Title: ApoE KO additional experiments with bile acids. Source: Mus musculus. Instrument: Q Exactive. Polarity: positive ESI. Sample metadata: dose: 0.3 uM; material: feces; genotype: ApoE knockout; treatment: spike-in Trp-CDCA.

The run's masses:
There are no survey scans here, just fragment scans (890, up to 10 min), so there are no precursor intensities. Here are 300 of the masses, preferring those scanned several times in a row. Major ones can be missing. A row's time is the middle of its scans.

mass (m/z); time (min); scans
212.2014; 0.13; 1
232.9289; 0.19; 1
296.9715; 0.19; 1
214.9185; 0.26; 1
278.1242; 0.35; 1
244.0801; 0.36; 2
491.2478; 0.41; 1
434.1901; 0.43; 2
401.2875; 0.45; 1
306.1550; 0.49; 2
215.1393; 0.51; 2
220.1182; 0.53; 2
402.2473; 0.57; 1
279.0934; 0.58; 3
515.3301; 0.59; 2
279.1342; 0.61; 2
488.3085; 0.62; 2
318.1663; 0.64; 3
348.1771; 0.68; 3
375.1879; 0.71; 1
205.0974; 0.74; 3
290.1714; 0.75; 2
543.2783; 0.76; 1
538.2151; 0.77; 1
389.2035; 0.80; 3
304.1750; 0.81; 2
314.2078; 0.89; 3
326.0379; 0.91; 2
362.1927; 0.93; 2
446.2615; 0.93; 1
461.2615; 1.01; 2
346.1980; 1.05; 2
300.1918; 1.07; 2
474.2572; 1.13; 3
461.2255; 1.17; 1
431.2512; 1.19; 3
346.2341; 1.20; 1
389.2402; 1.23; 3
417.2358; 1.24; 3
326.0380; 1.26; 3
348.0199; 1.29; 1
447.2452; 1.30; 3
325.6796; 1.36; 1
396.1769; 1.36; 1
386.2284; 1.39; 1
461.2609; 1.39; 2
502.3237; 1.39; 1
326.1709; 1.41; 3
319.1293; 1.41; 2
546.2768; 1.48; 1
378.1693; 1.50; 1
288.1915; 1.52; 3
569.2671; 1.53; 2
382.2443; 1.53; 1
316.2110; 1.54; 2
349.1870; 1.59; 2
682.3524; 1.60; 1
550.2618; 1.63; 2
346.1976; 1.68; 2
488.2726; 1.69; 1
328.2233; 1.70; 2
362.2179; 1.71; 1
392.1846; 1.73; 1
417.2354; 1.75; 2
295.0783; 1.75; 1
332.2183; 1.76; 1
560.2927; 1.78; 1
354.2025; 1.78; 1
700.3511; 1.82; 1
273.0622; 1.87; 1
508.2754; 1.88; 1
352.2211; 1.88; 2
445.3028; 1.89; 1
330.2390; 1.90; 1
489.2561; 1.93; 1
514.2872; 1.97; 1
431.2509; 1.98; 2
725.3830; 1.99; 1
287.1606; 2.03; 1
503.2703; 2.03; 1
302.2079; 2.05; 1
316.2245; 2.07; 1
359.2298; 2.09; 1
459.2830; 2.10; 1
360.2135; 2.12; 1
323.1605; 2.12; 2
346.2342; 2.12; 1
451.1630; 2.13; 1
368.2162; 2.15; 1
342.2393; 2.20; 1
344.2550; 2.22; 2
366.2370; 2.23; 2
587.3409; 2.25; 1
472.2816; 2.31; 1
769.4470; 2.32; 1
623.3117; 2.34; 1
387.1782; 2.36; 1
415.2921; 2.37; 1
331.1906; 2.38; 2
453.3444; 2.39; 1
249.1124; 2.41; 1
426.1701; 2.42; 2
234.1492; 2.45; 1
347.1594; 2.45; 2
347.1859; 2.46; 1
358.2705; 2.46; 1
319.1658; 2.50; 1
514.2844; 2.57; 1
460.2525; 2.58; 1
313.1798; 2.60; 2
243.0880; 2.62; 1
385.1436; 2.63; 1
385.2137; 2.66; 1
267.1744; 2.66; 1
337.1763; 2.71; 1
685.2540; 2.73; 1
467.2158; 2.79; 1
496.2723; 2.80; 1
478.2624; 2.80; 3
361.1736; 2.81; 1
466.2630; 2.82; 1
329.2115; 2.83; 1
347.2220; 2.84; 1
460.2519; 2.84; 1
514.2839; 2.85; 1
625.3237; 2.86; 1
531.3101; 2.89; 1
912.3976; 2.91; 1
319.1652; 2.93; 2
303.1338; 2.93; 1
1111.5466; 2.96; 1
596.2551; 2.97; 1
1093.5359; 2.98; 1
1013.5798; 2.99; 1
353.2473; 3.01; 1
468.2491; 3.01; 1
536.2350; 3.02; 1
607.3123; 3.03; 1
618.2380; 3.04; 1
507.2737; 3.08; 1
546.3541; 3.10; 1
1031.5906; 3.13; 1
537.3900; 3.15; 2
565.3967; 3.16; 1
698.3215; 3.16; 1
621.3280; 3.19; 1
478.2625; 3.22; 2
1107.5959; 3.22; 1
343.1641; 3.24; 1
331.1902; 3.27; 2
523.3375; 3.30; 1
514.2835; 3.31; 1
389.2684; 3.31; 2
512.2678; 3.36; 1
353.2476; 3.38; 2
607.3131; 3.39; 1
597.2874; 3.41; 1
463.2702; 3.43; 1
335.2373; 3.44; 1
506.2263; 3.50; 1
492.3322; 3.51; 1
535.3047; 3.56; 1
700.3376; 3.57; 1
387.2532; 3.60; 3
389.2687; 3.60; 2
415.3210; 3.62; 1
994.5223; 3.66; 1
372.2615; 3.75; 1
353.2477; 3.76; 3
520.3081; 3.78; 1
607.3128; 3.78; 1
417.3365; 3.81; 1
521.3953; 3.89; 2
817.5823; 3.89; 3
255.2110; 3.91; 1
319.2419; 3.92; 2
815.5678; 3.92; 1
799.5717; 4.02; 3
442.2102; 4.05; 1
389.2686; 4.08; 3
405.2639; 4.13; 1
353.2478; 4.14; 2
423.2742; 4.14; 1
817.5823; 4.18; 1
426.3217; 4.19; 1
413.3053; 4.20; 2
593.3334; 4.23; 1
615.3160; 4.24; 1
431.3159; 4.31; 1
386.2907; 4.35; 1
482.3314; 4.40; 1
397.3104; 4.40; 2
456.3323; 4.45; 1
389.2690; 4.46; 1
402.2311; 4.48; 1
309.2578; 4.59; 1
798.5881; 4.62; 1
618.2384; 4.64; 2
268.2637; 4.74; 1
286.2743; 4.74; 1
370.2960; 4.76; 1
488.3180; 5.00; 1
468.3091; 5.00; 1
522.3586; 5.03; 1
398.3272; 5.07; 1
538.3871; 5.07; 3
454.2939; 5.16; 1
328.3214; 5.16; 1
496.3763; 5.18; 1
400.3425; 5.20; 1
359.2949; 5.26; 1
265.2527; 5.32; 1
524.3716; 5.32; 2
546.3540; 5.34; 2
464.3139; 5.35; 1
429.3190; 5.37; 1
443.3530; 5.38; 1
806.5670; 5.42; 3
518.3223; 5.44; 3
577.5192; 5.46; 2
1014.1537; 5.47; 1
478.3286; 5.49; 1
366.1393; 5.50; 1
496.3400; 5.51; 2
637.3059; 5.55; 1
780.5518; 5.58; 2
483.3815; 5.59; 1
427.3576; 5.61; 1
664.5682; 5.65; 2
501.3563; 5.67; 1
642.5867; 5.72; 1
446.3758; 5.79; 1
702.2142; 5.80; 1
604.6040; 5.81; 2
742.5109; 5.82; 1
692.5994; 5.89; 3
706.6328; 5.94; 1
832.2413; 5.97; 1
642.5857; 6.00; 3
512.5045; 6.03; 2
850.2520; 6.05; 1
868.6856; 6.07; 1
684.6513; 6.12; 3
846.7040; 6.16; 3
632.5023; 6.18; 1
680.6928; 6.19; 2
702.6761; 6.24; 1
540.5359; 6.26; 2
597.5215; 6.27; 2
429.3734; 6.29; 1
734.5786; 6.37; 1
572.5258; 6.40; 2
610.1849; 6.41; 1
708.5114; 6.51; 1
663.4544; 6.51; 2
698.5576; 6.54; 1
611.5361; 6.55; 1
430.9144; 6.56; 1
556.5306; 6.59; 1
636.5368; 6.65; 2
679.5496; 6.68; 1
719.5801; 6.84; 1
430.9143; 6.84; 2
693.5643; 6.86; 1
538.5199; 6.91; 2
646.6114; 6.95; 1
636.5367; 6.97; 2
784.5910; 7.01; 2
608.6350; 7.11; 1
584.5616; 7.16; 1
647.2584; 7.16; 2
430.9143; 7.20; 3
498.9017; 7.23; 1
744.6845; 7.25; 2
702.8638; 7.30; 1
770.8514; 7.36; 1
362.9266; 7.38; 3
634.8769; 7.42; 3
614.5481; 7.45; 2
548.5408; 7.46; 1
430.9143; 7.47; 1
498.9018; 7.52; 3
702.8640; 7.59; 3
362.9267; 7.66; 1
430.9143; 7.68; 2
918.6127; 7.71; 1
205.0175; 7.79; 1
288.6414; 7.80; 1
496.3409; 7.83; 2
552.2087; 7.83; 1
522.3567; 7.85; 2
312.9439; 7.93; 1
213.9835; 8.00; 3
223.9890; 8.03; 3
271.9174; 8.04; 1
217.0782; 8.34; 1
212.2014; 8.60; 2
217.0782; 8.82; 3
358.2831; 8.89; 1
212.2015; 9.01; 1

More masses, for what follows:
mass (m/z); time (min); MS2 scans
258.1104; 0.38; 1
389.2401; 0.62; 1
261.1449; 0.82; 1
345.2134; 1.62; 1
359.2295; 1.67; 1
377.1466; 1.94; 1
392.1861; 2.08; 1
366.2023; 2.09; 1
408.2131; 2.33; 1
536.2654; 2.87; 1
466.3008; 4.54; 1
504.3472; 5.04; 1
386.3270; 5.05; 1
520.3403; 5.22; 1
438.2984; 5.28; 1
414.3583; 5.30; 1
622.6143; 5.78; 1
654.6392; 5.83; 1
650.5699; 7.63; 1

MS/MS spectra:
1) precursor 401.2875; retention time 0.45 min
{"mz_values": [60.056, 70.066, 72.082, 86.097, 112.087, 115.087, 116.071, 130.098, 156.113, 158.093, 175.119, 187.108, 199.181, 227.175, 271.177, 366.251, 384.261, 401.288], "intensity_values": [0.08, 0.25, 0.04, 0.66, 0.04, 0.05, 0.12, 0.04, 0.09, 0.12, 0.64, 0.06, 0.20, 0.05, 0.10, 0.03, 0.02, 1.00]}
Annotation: isoleucylleucylarginine, CCC(C)C(N)C(=O)NC(CC(C)C)C(=O)NC(CCCN=C(N)N)C(=O)O or a close isomer (C18H36N6O4, [M+H]+). Likely class: Polypeptides.
Peak assignments:
- m/z 401.288 C18H37N6O4+ precursor
- m/z 366.251 C18H32N5O3+ (loss of H2O + NH3)
- m/z 271.177 C12H23N4O3+
- m/z 227.175 C12H23N2O2+
- m/z 199.181 C11H23N2O+
- m/z 187.108 C8H15N2O3+
- m/z 175.119 C6H15N4O2+
- m/z 158.093 C6H12N3O2+
- m/z 156.113 C7H14N3O+
- m/z 130.098 C5H12N3O+
- m/z 116.071 C5H10NO2+
- m/z 115.087 C5H11N2O+
- m/z 112.087 C5H10N3+
- m/z 86.097 C5H12N+
- m/z 72.082 C4H10N+
- m/z 70.066 C4H8N+

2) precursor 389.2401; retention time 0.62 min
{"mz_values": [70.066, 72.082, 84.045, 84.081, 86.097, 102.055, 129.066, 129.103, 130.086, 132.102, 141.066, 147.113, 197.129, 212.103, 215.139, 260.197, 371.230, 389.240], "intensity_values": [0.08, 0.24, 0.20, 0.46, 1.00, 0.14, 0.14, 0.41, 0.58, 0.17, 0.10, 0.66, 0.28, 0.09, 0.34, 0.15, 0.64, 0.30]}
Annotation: [M+H]+ of C17H32N4O6; a weak lead is glutamylleucyllysine, CC(C)CC(NC(=O)C(N)CCC(=O)O)C(=O)NC(CCCCN)C(=O)O or something close to it. Likely class: Polypeptides.
Peak assignments:
- m/z 389.240 C17H33N4O6+ precursor
- m/z 371.230 C17H31N4O5+ (loss of H2O)
- m/z 260.197 C12H26N3O3+
- m/z 215.139 C10H19N2O3+
- m/z 212.103 C9H14N3O3+
- m/z 197.129 C10H17N2O2+
- m/z 147.113 C6H15N2O2+
- m/z 141.066 C6H9N2O2+
- m/z 132.102 C6H14NO2+
- m/z 130.086 C6H12NO2+
- m/z 129.103 C6H13N2O+
- m/z 129.066 C5H9N2O2+
- m/z 102.055 C4H8NO2+
- m/z 86.097 C5H12N+
- m/z 84.081 C5H10N+
- m/z 84.045 C4H6NO+
- m/z 72.082 C4H10N+
- m/z 70.066 C4H8N+
Ranked candidates for C17H32N4O6 [M+H]+:
- glutamylleucyllysine, CC(C)CC(NC(=O)C(N)CCC(=O)O)C(=O)NC(CCCCN)C(=O)O: 0.21
- leucylglutamyllysine, CC(C)CC(N)C(=O)NC(CCC(=O)O)C(=O)NC(CCCCN)C(=O)O: 0.09
- glutamylisoleucyllysine, CCC(C)C(NC(=O)C(N)CCC(=O)O)C(=O)NC(CCCCN)C(=O)O: 0.06
- IEK, CCC(C)C(N)C(=O)NC(CCC(=O)O)C(=O)NC(CCCCN)C(=O)O: 0.04
- none of these: 0.60

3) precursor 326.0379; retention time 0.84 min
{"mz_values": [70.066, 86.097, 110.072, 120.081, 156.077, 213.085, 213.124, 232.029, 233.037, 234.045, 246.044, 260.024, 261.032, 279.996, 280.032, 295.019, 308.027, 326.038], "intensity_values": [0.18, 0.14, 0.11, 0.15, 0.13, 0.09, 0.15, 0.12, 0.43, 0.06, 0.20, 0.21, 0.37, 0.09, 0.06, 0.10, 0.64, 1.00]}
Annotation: Likely Urothion, CSc1c(C(O)CO)sc2nc3nc(N)[nH]c(=O)c3nc12 (C11H11N5O3S2, [M+H]+). Likely class: Pteridines and derivatives.
Peak assignments:
- m/z 326.038 C11H12N5O3S2+ precursor
- m/z 308.027 C11H10N5O2S2+ (loss of H2O)
- m/z 295.019 C10H9N5O2S2+•
- m/z 280.032 C10H10N5OS2+ (loss of CH2O2)
- m/z 279.996 C9H6N5O2S2+ (loss of C2H6O)
- m/z 261.032 C10H7N5O2S+•
- m/z 260.024 C10H6N5O2S+
- m/z 246.044 C10H8N5OS+ (loss of CH4O2S)
- m/z 234.045 C9H8N5OS+ (loss of C2H4O2S)
- m/z 233.037 C9H7N5OS+•
- m/z 232.029 C9H6N5OS+ (loss of C2H6O2S)
- m/z 120.081 C8H10N+
- m/z 110.072 C5H8N3+
- m/z 70.066 C4H8N+
Ranked candidates for C11H11N5O3S2 [M+H]+:
- Urothion, CSc1c(C(O)CO)sc2nc3nc(N)[nH]c(=O)c3nc12: 0.76
- none of these: 0.24

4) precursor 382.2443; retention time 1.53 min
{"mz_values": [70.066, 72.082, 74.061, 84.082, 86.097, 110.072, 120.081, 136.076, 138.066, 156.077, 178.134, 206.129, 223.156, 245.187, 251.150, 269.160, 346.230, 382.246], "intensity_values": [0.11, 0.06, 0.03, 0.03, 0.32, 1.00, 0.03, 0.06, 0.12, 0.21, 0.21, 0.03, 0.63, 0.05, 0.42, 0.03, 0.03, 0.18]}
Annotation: [M+H]+ of C18H31N5O4; a weak lead is CCC(C)C(NC(=O)C(Cc1cnc[nH]1)NC(=O)C(N)CC(C)C)C(=O)O or something close to it. Likely class: Polypeptides.
Peak assignments:
- m/z 382.246 C18H32N5O4+ precursor
- m/z 251.150 C12H19N4O2+
- m/z 245.187 C12H25N2O3+
- m/z 223.156 C11H19N4O+
- m/z 178.134 C10H16N3+
- m/z 156.077 C6H10N3O2+
- m/z 138.066 C6H8N3O+
- m/z 136.076 C8H10NO+
- m/z 110.072 C5H8N3+
- m/z 86.097 C5H12N+
- m/z 72.082 C4H10N+
- m/z 70.066 C4H8N+

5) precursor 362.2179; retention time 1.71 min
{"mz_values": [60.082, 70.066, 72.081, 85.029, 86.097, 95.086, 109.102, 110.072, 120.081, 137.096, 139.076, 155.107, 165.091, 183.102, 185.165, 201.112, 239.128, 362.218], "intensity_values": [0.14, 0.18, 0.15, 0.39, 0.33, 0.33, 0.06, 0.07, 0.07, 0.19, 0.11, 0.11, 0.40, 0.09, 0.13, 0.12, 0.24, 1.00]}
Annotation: Likely the lipid CAR 10:1;O3 (C17H31NO7, [M+H]+).
Peak assignments:
- m/z 362.218 C17H32NO7+ precursor
- m/z 201.112 C10H17O4+
- m/z 183.102 C10H15O3+
- m/z 165.091 C10H13O2+
- m/z 155.107 C9H15O2+
- m/z 139.076 C8H11O2+
- m/z 137.096 C9H13O+
- m/z 120.081 C8H10N+
- m/z 109.102 C8H13+
- m/z 95.086 C7H11+
- m/z 86.097 C5H12N+
- m/z 85.029 C4H5O2+
- m/z 72.081 C4H10N+
- m/z 70.066 C4H8N+
- m/z 60.082 C3H10N+

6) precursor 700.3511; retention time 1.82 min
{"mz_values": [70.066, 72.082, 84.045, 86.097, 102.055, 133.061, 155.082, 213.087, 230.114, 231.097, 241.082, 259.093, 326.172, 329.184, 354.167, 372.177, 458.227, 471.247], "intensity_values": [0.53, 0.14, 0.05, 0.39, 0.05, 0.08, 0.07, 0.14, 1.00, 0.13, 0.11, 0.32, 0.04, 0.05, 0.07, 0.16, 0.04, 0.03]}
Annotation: [M+H]+ of C30H49N7O12; a weak lead is CCC(C)C(NC(=O)C(CCC(=O)O)NC(=O)C(N)CCC(=O)O)C(=O)NC(C(=O)N1CCCC1C(=O)NC(CC(N)=O)C(=O)O)C(C)C or something close to it. Likely class: Carboxylic acids and derivatives.
Peak assignments:
- m/z 372.177 C16H26N3O7+
- m/z 259.093 C10H15N2O6+
- m/z 241.082 C10H13N2O5+
- m/z 231.097 C9H15N2O5+
- m/z 230.114 C9H16N3O4+
- m/z 213.087 C9H13N2O4+
- m/z 155.082 C7H11N2O2+
- m/z 133.061 C4H9N2O3+
- m/z 102.055 C4H8NO2+
- m/z 86.097 C5H12N+
- m/z 84.045 C4H6NO+
- m/z 72.082 C4H10N+
- m/z 70.066 C4H8N+

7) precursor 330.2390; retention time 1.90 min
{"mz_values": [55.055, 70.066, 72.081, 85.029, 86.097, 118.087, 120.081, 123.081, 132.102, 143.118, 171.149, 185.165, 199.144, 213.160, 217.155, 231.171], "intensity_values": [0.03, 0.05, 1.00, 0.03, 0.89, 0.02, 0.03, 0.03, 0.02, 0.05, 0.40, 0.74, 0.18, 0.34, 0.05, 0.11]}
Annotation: [M+H]+ of C16H31N3O4; a weak lead is Val-Val-Ile, CCC(C)C(NC(=O)C(NC(=O)C(N)C(C)C)C(C)C)C(=O)O or something close to it. Likely class: Polypeptides.
Peak assignments:
- m/z 231.171 C11H23N2O3+ (loss of C5H9NO)
- m/z 217.155 C10H21N2O3+
- m/z 213.160 C11H21N2O2+
- m/z 199.144 C10H19N2O2+
- m/z 185.165 C10H21N2O+
- m/z 171.149 C9H19N2O+
- m/z 143.118 C7H15N2O+
- m/z 86.097 C5H12N+
- m/z 72.081 C4H10N+
- m/z 70.066 C4H8N+
Ranked candidates for C16H31N3O4 [M+H]+:
- Val-Val-Ile, CCC(C)C(NC(=O)C(NC(=O)C(N)C(C)C)C(C)C)C(=O)O: 0.21
- Val-Ile-Val, CCC(C)C(NC(=O)C(N)C(C)C)C(=O)NC(C(=O)O)C(C)C: 0.13
- none of these: 0.66

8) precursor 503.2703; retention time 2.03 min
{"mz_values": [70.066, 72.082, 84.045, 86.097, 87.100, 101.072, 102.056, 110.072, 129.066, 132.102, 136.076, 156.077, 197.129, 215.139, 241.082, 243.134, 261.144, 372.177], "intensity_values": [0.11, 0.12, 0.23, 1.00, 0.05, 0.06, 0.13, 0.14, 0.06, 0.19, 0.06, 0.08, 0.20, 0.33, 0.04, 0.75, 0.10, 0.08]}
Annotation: [M+H]+ of C22H38N4O9; a weak lead is CC(C)CC(N)C(=O)NC(CCC(=O)O)C(=O)NC(CCC(=O)O)C(=O)NC(CC(C)C)C(=O)O or something close to it. Likely class: Polypeptides.
Peak assignments:
- m/z 372.177 C16H26N3O7+
- m/z 261.144 C11H21N2O5+
- m/z 243.134 C11H19N2O4+
- m/z 215.139 C10H19N2O3+
- m/z 197.129 C10H17N2O2+
- m/z 156.077 C6H10N3O2+
- m/z 136.076 C8H10NO+
- m/z 132.102 C6H14NO2+
- m/z 129.066 C5H9N2O2+
- m/z 110.072 C5H8N3+
- m/z 102.056 C4H8NO2+
- m/z 101.072 C4H9N2O+
- m/z 86.097 C5H12N+
- m/z 84.045 C4H6NO+
- m/z 72.082 C4H10N+
- m/z 70.066 C4H8N+
Ranked candidates for C22H38N4O9 [M+H]+:
- CC(C)CC(N)C(=O)NC(CCC(=O)O)C(=O)NC(CCC(=O)O)C(=O)NC(CC(C)C)C(=O)O: 0.34
- none of these: 0.66

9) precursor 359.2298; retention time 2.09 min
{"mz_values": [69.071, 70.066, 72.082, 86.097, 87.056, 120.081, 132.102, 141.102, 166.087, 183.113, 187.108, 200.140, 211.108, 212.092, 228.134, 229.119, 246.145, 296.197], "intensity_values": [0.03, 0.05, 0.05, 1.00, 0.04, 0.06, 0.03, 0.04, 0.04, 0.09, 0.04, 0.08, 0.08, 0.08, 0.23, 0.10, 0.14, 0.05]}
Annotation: [M+H]+ of C16H30N4O5; a weak lead is Leu-Asn-Ile, CCC(C)C(NC(=O)C(CC(N)=O)NC(=O)C(N)CC(C)C)C(=O)O or something close to it.
Peak assignments:
- m/z 296.197 C15H26N3O3+ (loss of CH5NO2)
- m/z 246.145 C10H20N3O4+
- m/z 229.119 C10H17N2O4+
- m/z 228.134 C10H18N3O3+
- m/z 212.092 C10H14NO4+
- m/z 211.108 C10H15N2O3+
- m/z 200.140 C9H18N3O2+
- m/z 187.108 C8H15N2O3+
- m/z 183.113 C9H15N2O2+
- m/z 166.087 C9H12NO2+
- m/z 120.081 C8H10N+
- m/z 87.056 C3H7N2O+
- m/z 86.097 C5H12N+
- m/z 72.082 C4H10N+
- m/z 70.066 C4H8N+
Ranked candidates for C16H30N4O5 [M+H]+:
- Leu-Asn-Ile, CCC(C)C(NC(=O)C(CC(N)=O)NC(=O)C(N)CC(C)C)C(=O)O: 0.17
- Ile-Asn-Ile, CCC(C)C(N)C(=O)NC(CC(N)=O)C(=O)NC(C(=O)O)C(C)CC: 0.12
- Ile-Asn-Leu, CCC(C)C(N)C(=O)NC(CC(N)=O)C(=O)NC(CC(C)C)C(=O)O: 0.07
- Leu-Asn-Leu, CC(C)CC(N)C(=O)NC(CC(N)=O)C(=O)NC(CC(C)C)C(=O)O: 0.06
- none of these: 0.58

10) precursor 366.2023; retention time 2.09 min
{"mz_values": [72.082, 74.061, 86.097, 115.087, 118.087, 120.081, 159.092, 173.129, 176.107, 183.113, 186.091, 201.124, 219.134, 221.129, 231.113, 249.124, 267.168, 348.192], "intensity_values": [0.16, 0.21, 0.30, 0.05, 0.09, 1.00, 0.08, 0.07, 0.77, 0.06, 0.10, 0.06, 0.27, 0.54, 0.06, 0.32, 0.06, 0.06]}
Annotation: [M+H]+ of C18H27N3O5; a weak lead is Phe-Thr-Val, CC(C)C(NC(=O)C(NC(=O)C(N)Cc1ccccc1)C(C)O)C(=O)O or something close to it. Likely class: Carboxylic acids and derivatives.
Peak assignments:
- m/z 348.192 C18H26N3O4+ (loss of H2O)
- m/z 249.124 C13H17N2O3+
- m/z 231.113 C13H15N2O2+
- m/z 221.129 C12H17N2O2+
- m/z 219.134 C9H19N2O4+
- m/z 201.124 C9H17N2O3+
- m/z 186.091 C12H12NO+
- m/z 183.113 C9H15N2O2+
- m/z 176.107 C11H14NO+
- m/z 173.129 C8H17N2O2+
- m/z 159.092 C10H11N2+
- m/z 120.081 C8H10N+
- m/z 118.087 C5H12NO2+
- m/z 115.087 C5H11N2O+
- m/z 86.097 C5H12N+
- m/z 74.061 C3H8NO+
- m/z 72.082 C4H10N+

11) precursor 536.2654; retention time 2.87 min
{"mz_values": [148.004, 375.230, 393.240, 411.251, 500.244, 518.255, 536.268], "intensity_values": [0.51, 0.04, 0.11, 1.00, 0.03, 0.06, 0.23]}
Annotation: Level 2: C26H43NO7S | [M+Na]+ | C1C(=O)CCC2(C)C1CC(O)C1C2CC(O)C2(C)C(C(C)CCC(=O)NCCS(=O)(=O)O)CCC12 A positional isomer or stereoisomer could give the same spectrum.
Peak assignments:
- m/z 536.268 C26H43NNaO7S+ precursor
- m/z 411.251 C24H36NaO4+

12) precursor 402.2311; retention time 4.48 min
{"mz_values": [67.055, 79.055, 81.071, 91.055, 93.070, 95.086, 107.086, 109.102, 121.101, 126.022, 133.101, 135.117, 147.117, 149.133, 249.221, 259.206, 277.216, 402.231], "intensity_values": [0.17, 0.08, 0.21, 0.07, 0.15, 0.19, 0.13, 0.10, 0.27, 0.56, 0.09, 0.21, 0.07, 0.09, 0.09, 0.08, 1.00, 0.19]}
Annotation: A weak lead: FA 18:3;O amide of taurine, C20H35NO5S, [M+H]+.
Peak assignments:
- m/z 402.231 C20H36NO5S+ precursor
- m/z 277.216 C18H29O2+
- m/z 259.206 C18H27O+
- m/z 249.221 C17H29O+
- m/z 149.133 C11H17+
- m/z 147.117 C11H15+
- m/z 135.117 C10H15+
- m/z 133.101 C10H13+
- m/z 126.022 C2H8NO3S+
- m/z 121.101 C9H13+
- m/z 109.102 C8H13+
- m/z 107.086 C8H11+
- m/z 95.086 C7H11+
- m/z 93.070 C7H9+
- m/z 91.055 C7H7+
- m/z 81.071 C6H9+
- m/z 79.055 C6H7+
- m/z 67.055 C5H7+

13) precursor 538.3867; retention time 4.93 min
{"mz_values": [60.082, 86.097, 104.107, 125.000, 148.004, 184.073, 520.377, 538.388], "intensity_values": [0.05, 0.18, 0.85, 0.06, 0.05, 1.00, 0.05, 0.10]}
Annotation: [M+H]+ of LPC 19:0, C27H56NO7P (rule-based lipid annotation). The spectrum gives chain length, not branching or attachment site.
Peak assignments:
- m/z 538.388 C27H57NO7P+ precursor
- m/z 520.377 C27H55NO6P+ (loss of H2O)
- m/z 184.073 C5H15NO4P+
- m/z 125.000 C2H6O4P+
- m/z 104.107 C5H14NO+
- m/z 86.097 C5H12N+
- m/z 60.082 C3H10N+

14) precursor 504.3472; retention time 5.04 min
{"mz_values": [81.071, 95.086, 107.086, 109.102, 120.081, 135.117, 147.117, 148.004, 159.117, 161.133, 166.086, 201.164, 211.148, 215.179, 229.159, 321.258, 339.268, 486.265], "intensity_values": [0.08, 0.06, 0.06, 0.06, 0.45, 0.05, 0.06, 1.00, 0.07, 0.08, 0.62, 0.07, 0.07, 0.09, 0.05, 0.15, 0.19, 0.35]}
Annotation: Tentatively Phe-DCA, CC(CCC(=O)NC(Cc1ccccc1)C(=O)O)C1CCC2C3CCC4CC(O)CCC4(C)C3CC(O)C12C (C33H49NO5, [M+H-2H2O]+). Likely class: Steroids and steroid derivatives.
Peak assignments:
- m/z 339.268 C24H35O+
- m/z 321.258 C24H33+
- m/z 229.159 C16H21O+
- m/z 215.179 C16H23+
- m/z 211.148 C16H19+
- m/z 201.164 C15H21+
- m/z 166.086 C9H12NO2+
- m/z 161.133 C12H17+
- m/z 159.117 C12H15+
- m/z 147.117 C11H15+
- m/z 135.117 C10H15+
- m/z 120.081 C8H10N+
- m/z 109.102 C8H13+
- m/z 107.086 C8H11+
- m/z 95.086 C7H11+
- m/z 81.071 C6H9+
Ranked candidates:
- Phe-DCA, CC(CCC(=O)NC(Cc1ccccc1)C(=O)O)C1CCC2C3CCC4CC(O)CCC4(C)C3CC(O)C12C as [M+H-2H2O]+: 0.54
- CC(CCC(=O)NC(Cc1ccccc1)C(=O)O)C1CCC2C3CC=C4CC(O)CCC4(C)C3CCC12C as [M+H-H2O]+: 0.11
- CC(CCC(=O)NC(Cc1ccccc1)C(=O)O)C1CCC2C3C(O)CC4CCCCC4(C)C3CC(O)C12C as [M+H-2H2O]+ (in silico): 0.03
- none of these: 0.32

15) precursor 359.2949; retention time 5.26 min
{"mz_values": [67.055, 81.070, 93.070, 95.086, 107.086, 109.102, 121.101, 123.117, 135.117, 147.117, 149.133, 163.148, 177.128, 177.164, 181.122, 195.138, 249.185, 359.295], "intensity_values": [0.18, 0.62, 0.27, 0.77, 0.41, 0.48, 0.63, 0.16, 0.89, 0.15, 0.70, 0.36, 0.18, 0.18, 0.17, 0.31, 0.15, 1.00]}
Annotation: Neutral formula C24H40O3 ([M+H-H2O]+); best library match Lithocholic acid, SMILES C(CC(C)C1CCC2C3CCC4CC(O)CCC4(C)C3CCC12C)C(=O)O. Class: Lipids and lipid-like molecules > Steroids and steroid derivatives.
Peak assignments:
- m/z 359.295 C24H39O2+ precursor
- m/z 249.185 C16H25O2+
- m/z 195.138 C12H19O2+
- m/z 181.122 C11H17O2+
- m/z 177.164 C13H21+
- m/z 177.128 C12H17O+
- m/z 163.148 C12H19+
- m/z 149.133 C11H17+
- m/z 147.117 C11H15+
- m/z 135.117 C10H15+
- m/z 123.117 C9H15+
- m/z 121.101 C9H13+
- m/z 109.102 C8H13+
- m/z 107.086 C8H11+
- m/z 95.086 C7H11+
- m/z 93.070 C7H9+
- m/z 81.070 C6H9+
- m/z 67.055 C5H7+

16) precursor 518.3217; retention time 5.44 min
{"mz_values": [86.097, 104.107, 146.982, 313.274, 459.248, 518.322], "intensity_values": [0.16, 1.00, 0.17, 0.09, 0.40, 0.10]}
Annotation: LPC 16:0, C24H50NO7P, [M+Na]+ (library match). The spectrum gives chain length, not branching or attachment site. Belongs to lysophosphatidylcholine.
Peak assignments:
- m/z 518.322 C24H50NNaO7P+ precursor
- m/z 459.248 C21H41NaO7P+ (loss of C3H9N)
- m/z 313.274 C19H37O3+
- m/z 146.982 C2H5NaO4P+
- m/z 104.107 C5H14NO+
- m/z 86.097 C5H12N+

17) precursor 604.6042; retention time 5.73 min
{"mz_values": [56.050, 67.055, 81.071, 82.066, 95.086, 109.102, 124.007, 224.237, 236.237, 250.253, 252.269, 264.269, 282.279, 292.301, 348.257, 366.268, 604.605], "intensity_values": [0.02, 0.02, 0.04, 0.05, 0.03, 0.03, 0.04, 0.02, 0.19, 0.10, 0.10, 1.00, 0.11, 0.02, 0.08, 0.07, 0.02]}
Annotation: Level 3: Cer 18:1;O2/22:0 | C40H79NO3 | [M+H-H2O]+.
Peak assignments:
- m/z 604.605 C40H78NO2+ precursor
- m/z 282.279 C18H36NO+
- m/z 264.269 C18H34N+
- m/z 252.269 C17H34N+
- m/z 250.253 C17H32N+
- m/z 236.237 C16H30N+
- m/z 82.066 C5H8N+

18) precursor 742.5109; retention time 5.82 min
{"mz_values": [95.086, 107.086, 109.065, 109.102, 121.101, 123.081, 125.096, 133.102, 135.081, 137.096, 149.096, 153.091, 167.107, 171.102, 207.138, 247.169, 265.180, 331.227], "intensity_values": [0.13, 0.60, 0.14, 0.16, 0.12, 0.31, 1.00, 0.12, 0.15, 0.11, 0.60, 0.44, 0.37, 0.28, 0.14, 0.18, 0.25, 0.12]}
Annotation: Tentatively Nigericin, COC1CC(CC2CCC(C)C(C(C)C(=O)O)O2)OC2(OC(C)(C3CCC(C)(C4OC(C5OC(O)(CO)C(C)CC5C)CC4C)O3)CC2C)C1C (C40H68O11, [M+NH4]+).
Peak assignments:
- m/z 331.227 C21H31O3+
- m/z 265.180 C16H25O3+
- m/z 247.169 C16H23O2+
- m/z 207.138 C13H19O2+
- m/z 171.102 C9H15O3+
- m/z 167.107 C10H15O2+
- m/z 153.091 C9H13O2+
- m/z 149.096 C10H13O+
- m/z 137.096 C9H13O+
- m/z 135.081 C9H11O+
- m/z 133.102 C10H13+
- m/z 125.096 C8H13O+
- m/z 123.081 C8H11O+
- m/z 121.101 C9H13+
- m/z 109.102 C8H13+
- m/z 109.065 C7H9O+
- m/z 107.086 C8H11+
- m/z 95.086 C7H11+
Ranked candidates for C40H68O11 [M+NH4]+:
- Nigericin, COC1CC(CC2CCC(C)C(C(C)C(=O)O)O2)OC2(OC(C)(C3CCC(C)(C4OC(C5OC(O)(CO)C(C)CC5C)CC4C)O3)CC2C)C1C: 0.52
- Abierixin, COC1CC(CC(O)CCC(C)C=C(C)C(=O)O)OC2(OC(C)(C3CCC(C)(C4OC(C5OC(O)(CO)C(C)CC5C)CC4C)O3)CC2C)C1C: 0.12
- CC1CC(C)C(O)(CO)OC1C1CC(C)C(C2(C)CCC(C3(C)CC(C)C4(OC(CC5CCC(C)C(C(C)C(=O)O)O5)CC(CO)C4C)O3)O2)O1: 0.04
- none of these: 0.32

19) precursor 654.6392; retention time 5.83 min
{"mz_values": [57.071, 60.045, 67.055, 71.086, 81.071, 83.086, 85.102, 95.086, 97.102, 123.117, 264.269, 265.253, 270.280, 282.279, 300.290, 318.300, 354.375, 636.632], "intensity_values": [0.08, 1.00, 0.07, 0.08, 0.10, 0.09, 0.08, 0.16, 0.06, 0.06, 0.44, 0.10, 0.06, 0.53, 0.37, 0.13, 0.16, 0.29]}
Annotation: A weak lead: Cer 41:0;O3, C41H83NO4, [M+H]+.
Peak assignments:
- m/z 636.632 C41H82NO3+ (loss of H2O)
- m/z 354.375 C23H48NO+
- m/z 318.300 C18H40NO3+
- m/z 300.290 C18H38NO2+
- m/z 282.279 C18H36NO+
- m/z 270.280 C17H36NO+
- m/z 265.253 C18H33O+
- m/z 264.269 C18H34N+
- m/z 123.117 C9H15+
- m/z 97.102 C7H13+
- m/z 95.086 C7H11+
- m/z 85.102 C6H13+
- m/z 83.086 C6H11+
- m/z 81.071 C6H9+
- m/z 71.086 C5H11+
- m/z 67.055 C5H7+
- m/z 60.045 C2H6NO+
- m/z 57.071 C4H9+

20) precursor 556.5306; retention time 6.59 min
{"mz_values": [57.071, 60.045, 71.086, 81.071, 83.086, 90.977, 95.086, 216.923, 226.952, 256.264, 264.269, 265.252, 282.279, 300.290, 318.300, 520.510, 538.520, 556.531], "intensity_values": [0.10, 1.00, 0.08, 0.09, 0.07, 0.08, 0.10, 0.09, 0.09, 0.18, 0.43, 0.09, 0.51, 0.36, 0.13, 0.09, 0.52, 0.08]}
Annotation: Likely the lipid Cer 34:0;O3 (C34H69NO4, [M+H]+).
Peak assignments:
- m/z 556.531 C34H70NO4+ precursor
- m/z 538.520 C34H68NO3+ (loss of H2O)
- m/z 520.510 C34H66NO2+ (loss of 2 H2O)
- m/z 318.300 C18H40NO3+
- m/z 300.290 C18H38NO2+
- m/z 282.279 C18H36NO+
- m/z 265.252 C18H33O+
- m/z 264.269 C18H34N+
- m/z 256.264 C16H34NO+
- m/z 95.086 C7H11+
- m/z 83.086 C6H11+
- m/z 81.071 C6H9+
- m/z 71.086 C5H11+
- m/z 60.045 C2H6NO+
- m/z 57.071 C4H9+

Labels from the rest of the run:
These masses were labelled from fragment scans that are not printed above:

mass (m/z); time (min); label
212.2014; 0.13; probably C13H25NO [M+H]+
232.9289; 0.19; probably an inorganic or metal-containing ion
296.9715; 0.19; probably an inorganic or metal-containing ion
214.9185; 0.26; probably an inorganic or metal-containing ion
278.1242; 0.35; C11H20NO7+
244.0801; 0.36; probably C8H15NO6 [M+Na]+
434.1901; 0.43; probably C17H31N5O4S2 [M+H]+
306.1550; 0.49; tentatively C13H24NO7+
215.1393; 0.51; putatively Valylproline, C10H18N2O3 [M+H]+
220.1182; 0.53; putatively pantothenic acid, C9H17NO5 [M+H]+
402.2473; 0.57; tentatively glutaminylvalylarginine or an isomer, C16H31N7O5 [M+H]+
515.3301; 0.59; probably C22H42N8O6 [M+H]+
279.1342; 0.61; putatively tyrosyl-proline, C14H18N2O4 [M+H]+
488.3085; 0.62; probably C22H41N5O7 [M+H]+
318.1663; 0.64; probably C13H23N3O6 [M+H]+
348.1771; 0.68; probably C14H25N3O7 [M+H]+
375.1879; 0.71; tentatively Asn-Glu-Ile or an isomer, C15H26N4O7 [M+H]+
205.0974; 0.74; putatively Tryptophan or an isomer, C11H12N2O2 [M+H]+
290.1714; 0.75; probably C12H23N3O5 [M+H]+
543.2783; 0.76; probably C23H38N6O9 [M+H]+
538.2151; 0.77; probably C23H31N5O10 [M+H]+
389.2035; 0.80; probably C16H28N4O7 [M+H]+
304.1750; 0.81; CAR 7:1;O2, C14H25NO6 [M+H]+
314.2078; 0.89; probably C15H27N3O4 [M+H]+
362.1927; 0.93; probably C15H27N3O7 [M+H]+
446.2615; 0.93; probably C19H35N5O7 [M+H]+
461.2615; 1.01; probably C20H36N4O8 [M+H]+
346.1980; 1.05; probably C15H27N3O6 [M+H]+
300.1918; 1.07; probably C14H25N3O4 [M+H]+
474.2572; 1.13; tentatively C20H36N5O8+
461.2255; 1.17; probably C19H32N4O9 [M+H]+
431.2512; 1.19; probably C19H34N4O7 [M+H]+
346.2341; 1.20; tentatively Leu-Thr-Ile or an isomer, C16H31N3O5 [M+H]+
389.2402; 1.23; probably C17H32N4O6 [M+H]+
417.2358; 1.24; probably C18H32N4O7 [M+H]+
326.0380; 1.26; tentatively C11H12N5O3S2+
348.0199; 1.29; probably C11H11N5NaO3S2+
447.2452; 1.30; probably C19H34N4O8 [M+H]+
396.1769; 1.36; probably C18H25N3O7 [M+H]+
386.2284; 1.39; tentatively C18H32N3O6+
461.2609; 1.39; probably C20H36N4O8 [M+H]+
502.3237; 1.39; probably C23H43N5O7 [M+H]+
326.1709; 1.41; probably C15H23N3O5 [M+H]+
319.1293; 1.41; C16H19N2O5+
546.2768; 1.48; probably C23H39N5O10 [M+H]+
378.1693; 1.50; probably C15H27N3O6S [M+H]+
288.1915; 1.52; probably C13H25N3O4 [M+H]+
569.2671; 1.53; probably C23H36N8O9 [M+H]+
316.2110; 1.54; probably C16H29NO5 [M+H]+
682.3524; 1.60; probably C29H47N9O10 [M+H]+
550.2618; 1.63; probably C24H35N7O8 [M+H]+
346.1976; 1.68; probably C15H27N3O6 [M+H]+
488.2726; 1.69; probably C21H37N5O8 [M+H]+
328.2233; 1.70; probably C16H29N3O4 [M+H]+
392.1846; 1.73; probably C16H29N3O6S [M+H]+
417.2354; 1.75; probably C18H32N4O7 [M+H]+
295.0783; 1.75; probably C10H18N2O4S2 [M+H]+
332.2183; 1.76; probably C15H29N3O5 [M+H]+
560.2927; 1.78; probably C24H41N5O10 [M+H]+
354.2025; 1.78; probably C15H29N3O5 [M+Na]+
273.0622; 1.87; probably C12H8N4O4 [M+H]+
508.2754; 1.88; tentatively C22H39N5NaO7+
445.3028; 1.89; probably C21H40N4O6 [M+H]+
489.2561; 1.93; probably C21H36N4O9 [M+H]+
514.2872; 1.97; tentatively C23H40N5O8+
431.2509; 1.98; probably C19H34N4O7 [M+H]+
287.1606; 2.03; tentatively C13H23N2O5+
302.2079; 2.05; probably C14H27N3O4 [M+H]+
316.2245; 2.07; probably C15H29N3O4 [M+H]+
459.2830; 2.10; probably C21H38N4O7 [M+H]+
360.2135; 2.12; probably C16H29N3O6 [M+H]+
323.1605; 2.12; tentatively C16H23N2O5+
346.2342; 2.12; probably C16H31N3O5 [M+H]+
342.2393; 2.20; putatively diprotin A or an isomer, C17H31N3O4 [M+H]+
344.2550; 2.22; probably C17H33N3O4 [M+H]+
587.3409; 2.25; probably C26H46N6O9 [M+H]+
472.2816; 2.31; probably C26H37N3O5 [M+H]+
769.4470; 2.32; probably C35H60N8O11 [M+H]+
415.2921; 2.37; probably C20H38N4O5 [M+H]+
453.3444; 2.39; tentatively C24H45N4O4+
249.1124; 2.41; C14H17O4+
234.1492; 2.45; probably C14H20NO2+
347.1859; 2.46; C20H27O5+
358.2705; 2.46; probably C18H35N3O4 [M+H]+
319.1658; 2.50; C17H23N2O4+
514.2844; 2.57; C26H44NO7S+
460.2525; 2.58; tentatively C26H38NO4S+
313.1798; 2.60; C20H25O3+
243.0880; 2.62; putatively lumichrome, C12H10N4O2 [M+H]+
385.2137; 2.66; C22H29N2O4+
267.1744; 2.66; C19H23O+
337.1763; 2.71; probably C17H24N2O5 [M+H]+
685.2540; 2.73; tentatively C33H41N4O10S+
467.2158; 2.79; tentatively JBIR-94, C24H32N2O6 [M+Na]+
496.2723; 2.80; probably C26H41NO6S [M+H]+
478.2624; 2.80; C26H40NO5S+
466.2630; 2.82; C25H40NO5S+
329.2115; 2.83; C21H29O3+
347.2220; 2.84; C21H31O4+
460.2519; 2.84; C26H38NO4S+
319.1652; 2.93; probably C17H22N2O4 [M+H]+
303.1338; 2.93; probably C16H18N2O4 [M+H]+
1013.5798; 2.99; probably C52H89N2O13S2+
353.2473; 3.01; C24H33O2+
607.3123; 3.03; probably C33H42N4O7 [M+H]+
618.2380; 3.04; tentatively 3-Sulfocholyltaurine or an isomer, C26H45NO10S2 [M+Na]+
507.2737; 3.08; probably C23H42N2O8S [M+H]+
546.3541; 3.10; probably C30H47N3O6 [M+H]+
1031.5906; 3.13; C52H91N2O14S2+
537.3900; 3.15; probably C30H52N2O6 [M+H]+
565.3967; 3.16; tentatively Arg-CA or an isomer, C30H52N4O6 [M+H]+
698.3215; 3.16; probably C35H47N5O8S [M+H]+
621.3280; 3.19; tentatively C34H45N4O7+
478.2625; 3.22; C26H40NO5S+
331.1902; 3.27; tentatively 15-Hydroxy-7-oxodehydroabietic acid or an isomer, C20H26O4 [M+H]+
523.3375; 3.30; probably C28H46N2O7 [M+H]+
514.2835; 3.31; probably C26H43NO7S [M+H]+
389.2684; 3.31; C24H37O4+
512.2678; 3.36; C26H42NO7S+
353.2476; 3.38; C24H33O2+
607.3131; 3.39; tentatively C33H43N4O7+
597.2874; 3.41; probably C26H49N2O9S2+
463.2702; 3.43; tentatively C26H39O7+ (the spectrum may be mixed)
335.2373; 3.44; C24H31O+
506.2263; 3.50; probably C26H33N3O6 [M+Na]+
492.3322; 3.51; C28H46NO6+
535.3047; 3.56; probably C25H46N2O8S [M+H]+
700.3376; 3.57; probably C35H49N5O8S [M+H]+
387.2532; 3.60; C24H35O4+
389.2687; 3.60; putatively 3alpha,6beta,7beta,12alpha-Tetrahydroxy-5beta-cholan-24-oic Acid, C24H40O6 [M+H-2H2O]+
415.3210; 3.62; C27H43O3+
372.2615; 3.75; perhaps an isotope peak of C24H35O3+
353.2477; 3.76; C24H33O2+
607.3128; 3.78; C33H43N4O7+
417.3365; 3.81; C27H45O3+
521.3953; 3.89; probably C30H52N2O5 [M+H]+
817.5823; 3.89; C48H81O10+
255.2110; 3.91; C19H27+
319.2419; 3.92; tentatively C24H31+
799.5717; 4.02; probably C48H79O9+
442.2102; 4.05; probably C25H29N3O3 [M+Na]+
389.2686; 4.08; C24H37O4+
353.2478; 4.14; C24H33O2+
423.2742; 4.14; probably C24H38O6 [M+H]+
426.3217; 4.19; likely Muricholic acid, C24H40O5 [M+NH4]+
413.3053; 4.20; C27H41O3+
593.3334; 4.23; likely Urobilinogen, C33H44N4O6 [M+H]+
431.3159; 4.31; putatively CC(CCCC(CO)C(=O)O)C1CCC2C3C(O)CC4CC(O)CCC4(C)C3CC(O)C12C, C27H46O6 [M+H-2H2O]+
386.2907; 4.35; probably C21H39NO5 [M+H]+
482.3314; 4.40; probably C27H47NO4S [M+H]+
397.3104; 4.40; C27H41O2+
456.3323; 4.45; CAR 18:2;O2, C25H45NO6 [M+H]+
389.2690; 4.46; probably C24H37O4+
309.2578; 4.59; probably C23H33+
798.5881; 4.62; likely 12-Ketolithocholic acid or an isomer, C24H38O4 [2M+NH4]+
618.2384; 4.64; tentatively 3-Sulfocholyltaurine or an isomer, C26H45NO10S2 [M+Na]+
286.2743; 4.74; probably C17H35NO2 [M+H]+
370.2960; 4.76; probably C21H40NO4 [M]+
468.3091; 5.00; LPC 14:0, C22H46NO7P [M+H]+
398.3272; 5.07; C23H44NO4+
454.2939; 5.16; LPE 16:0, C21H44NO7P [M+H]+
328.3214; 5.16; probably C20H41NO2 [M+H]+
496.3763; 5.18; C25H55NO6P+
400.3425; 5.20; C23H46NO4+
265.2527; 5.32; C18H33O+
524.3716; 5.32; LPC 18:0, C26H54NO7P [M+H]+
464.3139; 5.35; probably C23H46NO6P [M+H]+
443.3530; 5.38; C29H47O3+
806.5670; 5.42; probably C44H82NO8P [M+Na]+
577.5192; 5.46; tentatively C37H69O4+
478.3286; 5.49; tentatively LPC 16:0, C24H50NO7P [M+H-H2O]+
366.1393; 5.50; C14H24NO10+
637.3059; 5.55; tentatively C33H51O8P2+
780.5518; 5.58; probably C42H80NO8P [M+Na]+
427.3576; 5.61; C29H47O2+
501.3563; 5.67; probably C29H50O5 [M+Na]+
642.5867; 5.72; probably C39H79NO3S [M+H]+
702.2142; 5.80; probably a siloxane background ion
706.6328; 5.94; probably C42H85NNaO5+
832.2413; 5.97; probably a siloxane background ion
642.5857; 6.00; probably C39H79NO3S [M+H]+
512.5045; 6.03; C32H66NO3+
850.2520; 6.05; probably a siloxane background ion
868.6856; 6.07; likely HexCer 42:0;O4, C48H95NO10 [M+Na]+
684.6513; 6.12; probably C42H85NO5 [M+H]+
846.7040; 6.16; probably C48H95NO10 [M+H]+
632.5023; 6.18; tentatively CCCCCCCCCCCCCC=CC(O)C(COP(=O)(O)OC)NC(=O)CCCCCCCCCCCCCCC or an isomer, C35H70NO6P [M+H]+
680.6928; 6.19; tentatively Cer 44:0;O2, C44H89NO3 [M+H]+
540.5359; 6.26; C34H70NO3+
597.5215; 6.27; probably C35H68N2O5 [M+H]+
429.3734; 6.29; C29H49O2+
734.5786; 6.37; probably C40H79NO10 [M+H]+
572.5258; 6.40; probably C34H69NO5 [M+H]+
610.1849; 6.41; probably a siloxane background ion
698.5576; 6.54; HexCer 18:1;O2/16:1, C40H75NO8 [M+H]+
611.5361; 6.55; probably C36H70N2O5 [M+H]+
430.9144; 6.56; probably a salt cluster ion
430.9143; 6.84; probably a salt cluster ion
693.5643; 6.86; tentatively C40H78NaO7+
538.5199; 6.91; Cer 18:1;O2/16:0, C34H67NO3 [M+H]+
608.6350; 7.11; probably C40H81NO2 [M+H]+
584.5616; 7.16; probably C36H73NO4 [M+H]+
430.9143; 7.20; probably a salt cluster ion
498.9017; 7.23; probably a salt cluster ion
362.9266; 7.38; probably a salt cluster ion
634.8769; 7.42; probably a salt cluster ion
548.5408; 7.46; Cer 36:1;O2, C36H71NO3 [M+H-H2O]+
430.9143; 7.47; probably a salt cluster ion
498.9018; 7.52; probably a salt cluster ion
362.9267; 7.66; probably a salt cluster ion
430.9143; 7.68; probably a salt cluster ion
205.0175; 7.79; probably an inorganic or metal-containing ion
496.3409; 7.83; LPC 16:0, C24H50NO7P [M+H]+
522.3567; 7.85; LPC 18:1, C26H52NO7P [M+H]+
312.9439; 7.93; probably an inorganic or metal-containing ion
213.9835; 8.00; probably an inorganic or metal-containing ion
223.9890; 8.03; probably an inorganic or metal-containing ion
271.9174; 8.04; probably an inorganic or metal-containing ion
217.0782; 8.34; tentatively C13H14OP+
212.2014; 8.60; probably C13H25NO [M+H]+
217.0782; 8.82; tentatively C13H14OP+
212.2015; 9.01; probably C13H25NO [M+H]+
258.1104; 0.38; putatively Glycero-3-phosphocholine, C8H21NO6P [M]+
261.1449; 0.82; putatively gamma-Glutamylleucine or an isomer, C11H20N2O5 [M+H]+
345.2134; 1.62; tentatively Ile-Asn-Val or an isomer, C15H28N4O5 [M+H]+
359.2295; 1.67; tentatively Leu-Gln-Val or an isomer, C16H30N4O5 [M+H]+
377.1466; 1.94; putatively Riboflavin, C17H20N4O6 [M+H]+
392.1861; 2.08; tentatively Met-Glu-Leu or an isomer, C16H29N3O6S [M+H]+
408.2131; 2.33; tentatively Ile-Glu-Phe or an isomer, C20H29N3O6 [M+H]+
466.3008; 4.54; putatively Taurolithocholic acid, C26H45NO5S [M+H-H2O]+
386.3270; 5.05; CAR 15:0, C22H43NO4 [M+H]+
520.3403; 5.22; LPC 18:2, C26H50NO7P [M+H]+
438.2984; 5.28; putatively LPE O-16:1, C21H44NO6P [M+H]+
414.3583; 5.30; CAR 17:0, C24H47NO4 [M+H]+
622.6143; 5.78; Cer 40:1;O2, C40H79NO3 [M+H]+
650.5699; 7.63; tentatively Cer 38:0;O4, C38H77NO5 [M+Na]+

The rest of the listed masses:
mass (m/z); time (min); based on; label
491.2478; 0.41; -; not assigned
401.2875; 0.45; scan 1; isoleucylleucylarginine or an isomer, C18H36N6O4 [M+H]+
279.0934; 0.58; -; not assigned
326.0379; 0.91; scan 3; likely Urothion, C11H11N5O3S2 [M+H]+
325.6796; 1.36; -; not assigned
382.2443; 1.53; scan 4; tentatively CCC(C)C(NC(=O)C(Cc1cnc[nH]1)NC(=O)C(N)CC(C)C)C(=O)O or an isomer, C18H31N5O4 [M+H]+
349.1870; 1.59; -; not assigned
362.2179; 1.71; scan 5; likely CAR 10:1;O3, C17H31NO7 [M+H]+
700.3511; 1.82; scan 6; tentatively CCC(C)C(NC(=O)C(CCC(=O)O)NC(=O)C(N)CCC(=O)O)C(=O)NC(C(=O)N1CCCC1C(=O)NC(CC(N)=O)C(=O)O)C(C)C or an isomer, C30H49N7O12 [M+H]+
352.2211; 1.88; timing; probably [M+Na]+ of the molecule that gives 330.2390 (tentatively Val-Val-Ile or an isomer)
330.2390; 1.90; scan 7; tentatively Val-Val-Ile or an isomer, C16H31N3O4 [M+H]+
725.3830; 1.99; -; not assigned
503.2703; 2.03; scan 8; tentatively CC(C)CC(N)C(=O)NC(CCC(=O)O)C(=O)NC(CCC(=O)O)C(=O)NC(CC(C)C)C(=O)O or an isomer, C22H38N4O9 [M+H]+
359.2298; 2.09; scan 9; tentatively Leu-Asn-Ile or an isomer, C16H30N4O5 [M+H]+
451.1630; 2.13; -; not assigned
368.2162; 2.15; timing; probably [M+Na]+ of the molecule that gives 346.2342 (C16H31N3O5)
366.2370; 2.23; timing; probably [M+Na]+ of the molecule that gives 344.2550 (C17H33N3O4)
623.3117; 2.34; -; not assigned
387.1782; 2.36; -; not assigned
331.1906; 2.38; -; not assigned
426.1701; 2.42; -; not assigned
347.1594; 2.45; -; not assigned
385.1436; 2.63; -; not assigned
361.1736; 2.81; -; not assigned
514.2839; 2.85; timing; probably [M+H]+ of the molecule that gives 536.2654 (C26H43NO7S)
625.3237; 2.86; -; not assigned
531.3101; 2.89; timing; probably [M+NH4]+ of the molecule that gives 536.2654 (C26H43NO7S)
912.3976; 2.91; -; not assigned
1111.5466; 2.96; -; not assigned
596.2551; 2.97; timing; probably [M+H]+ of the molecule that gives 618.2380 (tentatively 3-Sulfocholyltaurine or an isomer)
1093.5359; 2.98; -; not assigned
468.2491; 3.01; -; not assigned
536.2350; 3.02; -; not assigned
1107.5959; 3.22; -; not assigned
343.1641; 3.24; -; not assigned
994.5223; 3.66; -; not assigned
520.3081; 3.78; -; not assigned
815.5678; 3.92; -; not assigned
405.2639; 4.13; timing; probably [M+H-H2O]+ of the molecule that gives 423.2742 (C24H38O6)
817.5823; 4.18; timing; probably [2M+H]+ of the molecule that gives 426.3217 (likely Muricholic acid)
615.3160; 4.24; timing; probably [M+Na]+ of the molecule that gives 593.3334 (likely Urobilinogen)
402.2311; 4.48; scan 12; tentatively FA 18:3;O amide of taurine, C20H35NO5S [M+H]+
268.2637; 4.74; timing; probably [M+H-H2O]+ of the molecule that gives 286.2743 (C17H35NO2)
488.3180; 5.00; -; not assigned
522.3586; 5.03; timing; probably [M+H-H2O]+ of the molecule that gives 504.3472 (tentatively Phe-DCA)
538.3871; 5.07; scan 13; LPC 19:0, C27H56NO7P [M+H]+
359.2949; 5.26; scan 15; putatively Lithocholic acid, C24H40O3 [M+H-H2O]+
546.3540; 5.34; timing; probably [M+Na]+ of the molecule that gives 524.3716 (LPC 18:0)
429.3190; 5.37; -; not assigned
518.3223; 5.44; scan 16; putatively LPC 16:0, C24H50NO7P [M+Na]+
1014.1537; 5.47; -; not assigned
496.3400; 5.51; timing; probably [M+H]+ of the molecule that gives 518.3223 (putatively LPC 16:0)
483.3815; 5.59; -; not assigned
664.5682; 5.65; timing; probably [M+Na]+ of the molecule that gives 642.5867 (C39H79NO3S)
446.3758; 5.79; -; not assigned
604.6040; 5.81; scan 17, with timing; probably [M+H-H2O]+ of the molecule that gives 622.6143 (Cer 40:1;O2)
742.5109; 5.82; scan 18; tentatively Nigericin, C40H68O11 [M+NH4]+
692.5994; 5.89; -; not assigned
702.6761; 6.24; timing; probably [M+Na]+ of the molecule that gives 680.6928 (tentatively Cer 44:0;O2)
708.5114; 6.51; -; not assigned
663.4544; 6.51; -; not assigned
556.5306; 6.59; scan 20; likely Cer 34:0;O3, C34H69NO4 [M+H]+
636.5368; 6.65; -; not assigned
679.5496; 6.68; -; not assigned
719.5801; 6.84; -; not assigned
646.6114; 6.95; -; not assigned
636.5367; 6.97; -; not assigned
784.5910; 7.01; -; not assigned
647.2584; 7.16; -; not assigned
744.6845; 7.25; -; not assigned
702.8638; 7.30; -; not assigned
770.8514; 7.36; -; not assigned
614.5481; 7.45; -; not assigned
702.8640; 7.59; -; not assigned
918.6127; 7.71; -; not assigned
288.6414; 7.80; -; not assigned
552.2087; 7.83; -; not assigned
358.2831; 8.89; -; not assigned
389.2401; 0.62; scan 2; tentatively glutamylleucyllysine or an isomer, C17H32N4O6 [M+H]+
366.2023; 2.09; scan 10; tentatively Phe-Thr-Val or an isomer, C18H27N3O5 [M+H]+
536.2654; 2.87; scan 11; putatively CC(CCC(=O)NCCS(=O)(=O)O)C1CCC2C3C(O)CC4CC(=O)CCC4(C)C3CC(O)C12C, C26H43NO7S [M+Na]+
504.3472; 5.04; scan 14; tentatively Phe-DCA, C33H49NO5 [M+H-2H2O]+
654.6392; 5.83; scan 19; tentatively Cer 41:0;O3, C41H83NO4 [M+H]+

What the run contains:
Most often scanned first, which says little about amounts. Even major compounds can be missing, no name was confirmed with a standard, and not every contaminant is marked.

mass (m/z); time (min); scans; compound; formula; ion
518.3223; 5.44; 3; putatively LPC 16:0; C24H50NO7P; [M+Na]+
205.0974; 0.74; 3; putatively Tryptophan or an isomer; C11H12N2O2; [M+H]+
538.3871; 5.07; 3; LPC 19:0; C27H56NO7P; [M+H]+
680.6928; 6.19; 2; tentatively Cer 44:0;O2; C44H89NO3; [M+H]+
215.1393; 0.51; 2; putatively Valylproline; C10H18N2O3; [M+H]+
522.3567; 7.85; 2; LPC 18:1; C26H52NO7P; [M+H]+
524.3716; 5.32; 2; LPC 18:0; C26H54NO7P; [M+H]+
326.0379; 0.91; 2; likely Urothion; C11H11N5O3S2; [M+H]+
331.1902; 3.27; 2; tentatively 15-Hydroxy-7-oxodehydroabietic acid or an isomer; C20H26O4; [M+H]+
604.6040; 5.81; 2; Cer 40:1;O2; C40H79NO3; probably [M+H-H2O]+
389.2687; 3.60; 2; putatively 3alpha,6beta,7beta,12alpha-Tetrahydroxy-5beta-cholan-24-oic Acid; C24H40O6; [M+H-2H2O]+
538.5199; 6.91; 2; Cer 18:1;O2/16:0; C34H67NO3; [M+H]+
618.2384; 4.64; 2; tentatively 3-Sulfocholyltaurine or an isomer; C26H45NO10S2; [M+Na]+
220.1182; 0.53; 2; putatively pantothenic acid; C9H17NO5; [M+H]+
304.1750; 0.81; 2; CAR 7:1;O2; C14H25NO6; [M+H]+
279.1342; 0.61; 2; putatively tyrosyl-proline; C14H18N2O4; [M+H]+
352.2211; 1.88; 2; tentatively Val-Val-Ile or an isomer; C16H31N3O4; probably [M+Na]+
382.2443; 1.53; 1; tentatively CCC(C)C(NC(=O)C(Cc1cnc[nH]1)NC(=O)C(N)CC(C)C)C(=O)O or an isomer; C18H31N5O4; [M+H]+
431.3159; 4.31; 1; putatively CC(CCCC(CO)C(=O)O)C1CCC2C3C(O)CC4CC(O)CCC4(C)C3CC(O)C12C; C27H46O6; [M+H-2H2O]+
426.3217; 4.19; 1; likely Muricholic acid; C24H40O5; [M+NH4]+
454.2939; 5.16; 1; LPE 16:0; C21H44NO7P; [M+H]+
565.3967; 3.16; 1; tentatively Arg-CA or an isomer; C30H52N4O6; [M+H]+
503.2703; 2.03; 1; tentatively CC(C)CC(N)C(=O)NC(CCC(=O)O)C(=O)NC(CCC(=O)O)C(=O)NC(CC(C)C)C(=O)O or an isomer; C22H38N4O9; [M+H]+
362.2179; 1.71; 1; likely CAR 10:1;O3; C17H31NO7; [M+H]+
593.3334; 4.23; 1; likely Urobilinogen; C33H44N4O6; [M+H]+
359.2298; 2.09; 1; tentatively Leu-Asn-Ile or an isomer; C16H30N4O5; [M+H]+
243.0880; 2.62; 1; putatively lumichrome; C12H10N4O2; [M+H]+
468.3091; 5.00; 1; LPC 14:0; C22H46NO7P; [M+H]+
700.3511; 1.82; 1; tentatively CCC(C)C(NC(=O)C(CCC(=O)O)NC(=O)C(N)CCC(=O)O)C(=O)NC(C(=O)N1CCCC1C(=O)NC(CC(N)=O)C(=O)O)C(C)C or an isomer; C30H49N7O12; [M+H]+
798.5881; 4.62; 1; likely 12-Ketolithocholic acid or an isomer; C24H38O4; [2M+NH4]+
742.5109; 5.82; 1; tentatively Nigericin; C40H68O11; [M+NH4]+
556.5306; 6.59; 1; likely Cer 34:0;O3; C34H69NO4; [M+H]+
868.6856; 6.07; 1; likely HexCer 42:0;O4; C48H95NO10; [M+Na]+
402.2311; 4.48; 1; tentatively FA 18:3;O amide of taurine; C20H35NO5S; [M+H]+
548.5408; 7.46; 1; Cer 36:1;O2; C36H71NO3; [M+H-H2O]+
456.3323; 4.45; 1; CAR 18:2;O2; C25H45NO6; [M+H]+
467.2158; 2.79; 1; tentatively JBIR-94; C24H32N2O6; [M+Na]+
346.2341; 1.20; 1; tentatively Leu-Thr-Ile or an isomer; C16H31N3O5; [M+H]+
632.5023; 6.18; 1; tentatively CCCCCCCCCCCCCC=CC(O)C(COP(=O)(O)OC)NC(=O)CCCCCCCCCCCCCCC or an isomer; C35H70NO6P; [M+H]+
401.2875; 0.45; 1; isoleucylleucylarginine or an isomer; C18H36N6O4; [M+H]+
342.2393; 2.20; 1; putatively diprotin A or an isomer; C17H31N3O4; [M+H]+
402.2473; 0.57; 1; tentatively glutaminylvalylarginine or an isomer; C16H31N7O5; [M+H]+
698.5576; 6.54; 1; HexCer 18:1;O2/16:1; C40H75NO8; [M+H]+
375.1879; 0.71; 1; tentatively Asn-Glu-Ile or an isomer; C15H26N4O7; [M+H]+
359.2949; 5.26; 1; putatively Lithocholic acid; C24H40O3; [M+H-H2O]+
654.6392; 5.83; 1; tentatively Cer 41:0;O3; C41H83NO4; [M+H]+
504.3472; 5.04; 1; tentatively Phe-DCA; C33H49NO5; [M+H-2H2O]+
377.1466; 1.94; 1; putatively Riboflavin; C17H20N4O6; [M+H]+
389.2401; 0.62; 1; tentatively glutamylleucyllysine or an isomer; C17H32N4O6; [M+H]+
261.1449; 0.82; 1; putatively gamma-Glutamylleucine or an isomer; C11H20N2O5; [M+H]+
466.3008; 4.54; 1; putatively Taurolithocholic acid; C26H45NO5S; [M+H-H2O]+
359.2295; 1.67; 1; tentatively Leu-Gln-Val or an isomer; C16H30N4O5; [M+H]+
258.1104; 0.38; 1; putatively Glycero-3-phosphocholine; C8H21NO6P; [M]+
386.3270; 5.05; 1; CAR 15:0; C22H43NO4; [M+H]+
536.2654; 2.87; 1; putatively CC(CCC(=O)NCCS(=O)(=O)O)C1CCC2C3C(O)CC4CC(=O)CCC4(C)C3CC(O)C12C; C26H43NO7S; [M+Na]+
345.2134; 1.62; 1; tentatively Ile-Asn-Val or an isomer; C15H28N4O5; [M+H]+
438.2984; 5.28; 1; putatively LPE O-16:1; C21H44NO6P; [M+H]+
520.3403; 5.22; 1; LPC 18:2; C26H50NO7P; [M+H]+
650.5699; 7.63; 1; tentatively Cer 38:0;O4; C38H77NO5; [M+Na]+
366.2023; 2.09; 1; tentatively Phe-Thr-Val or an isomer; C18H27N3O5; [M+H]+
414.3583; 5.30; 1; CAR 17:0; C24H47NO4; [M+H]+
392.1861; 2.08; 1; tentatively Met-Glu-Leu or an isomer; C16H29N3O6S; [M+H]+
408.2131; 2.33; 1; tentatively Ile-Glu-Phe or an isomer; C20H29N3O6; [M+H]+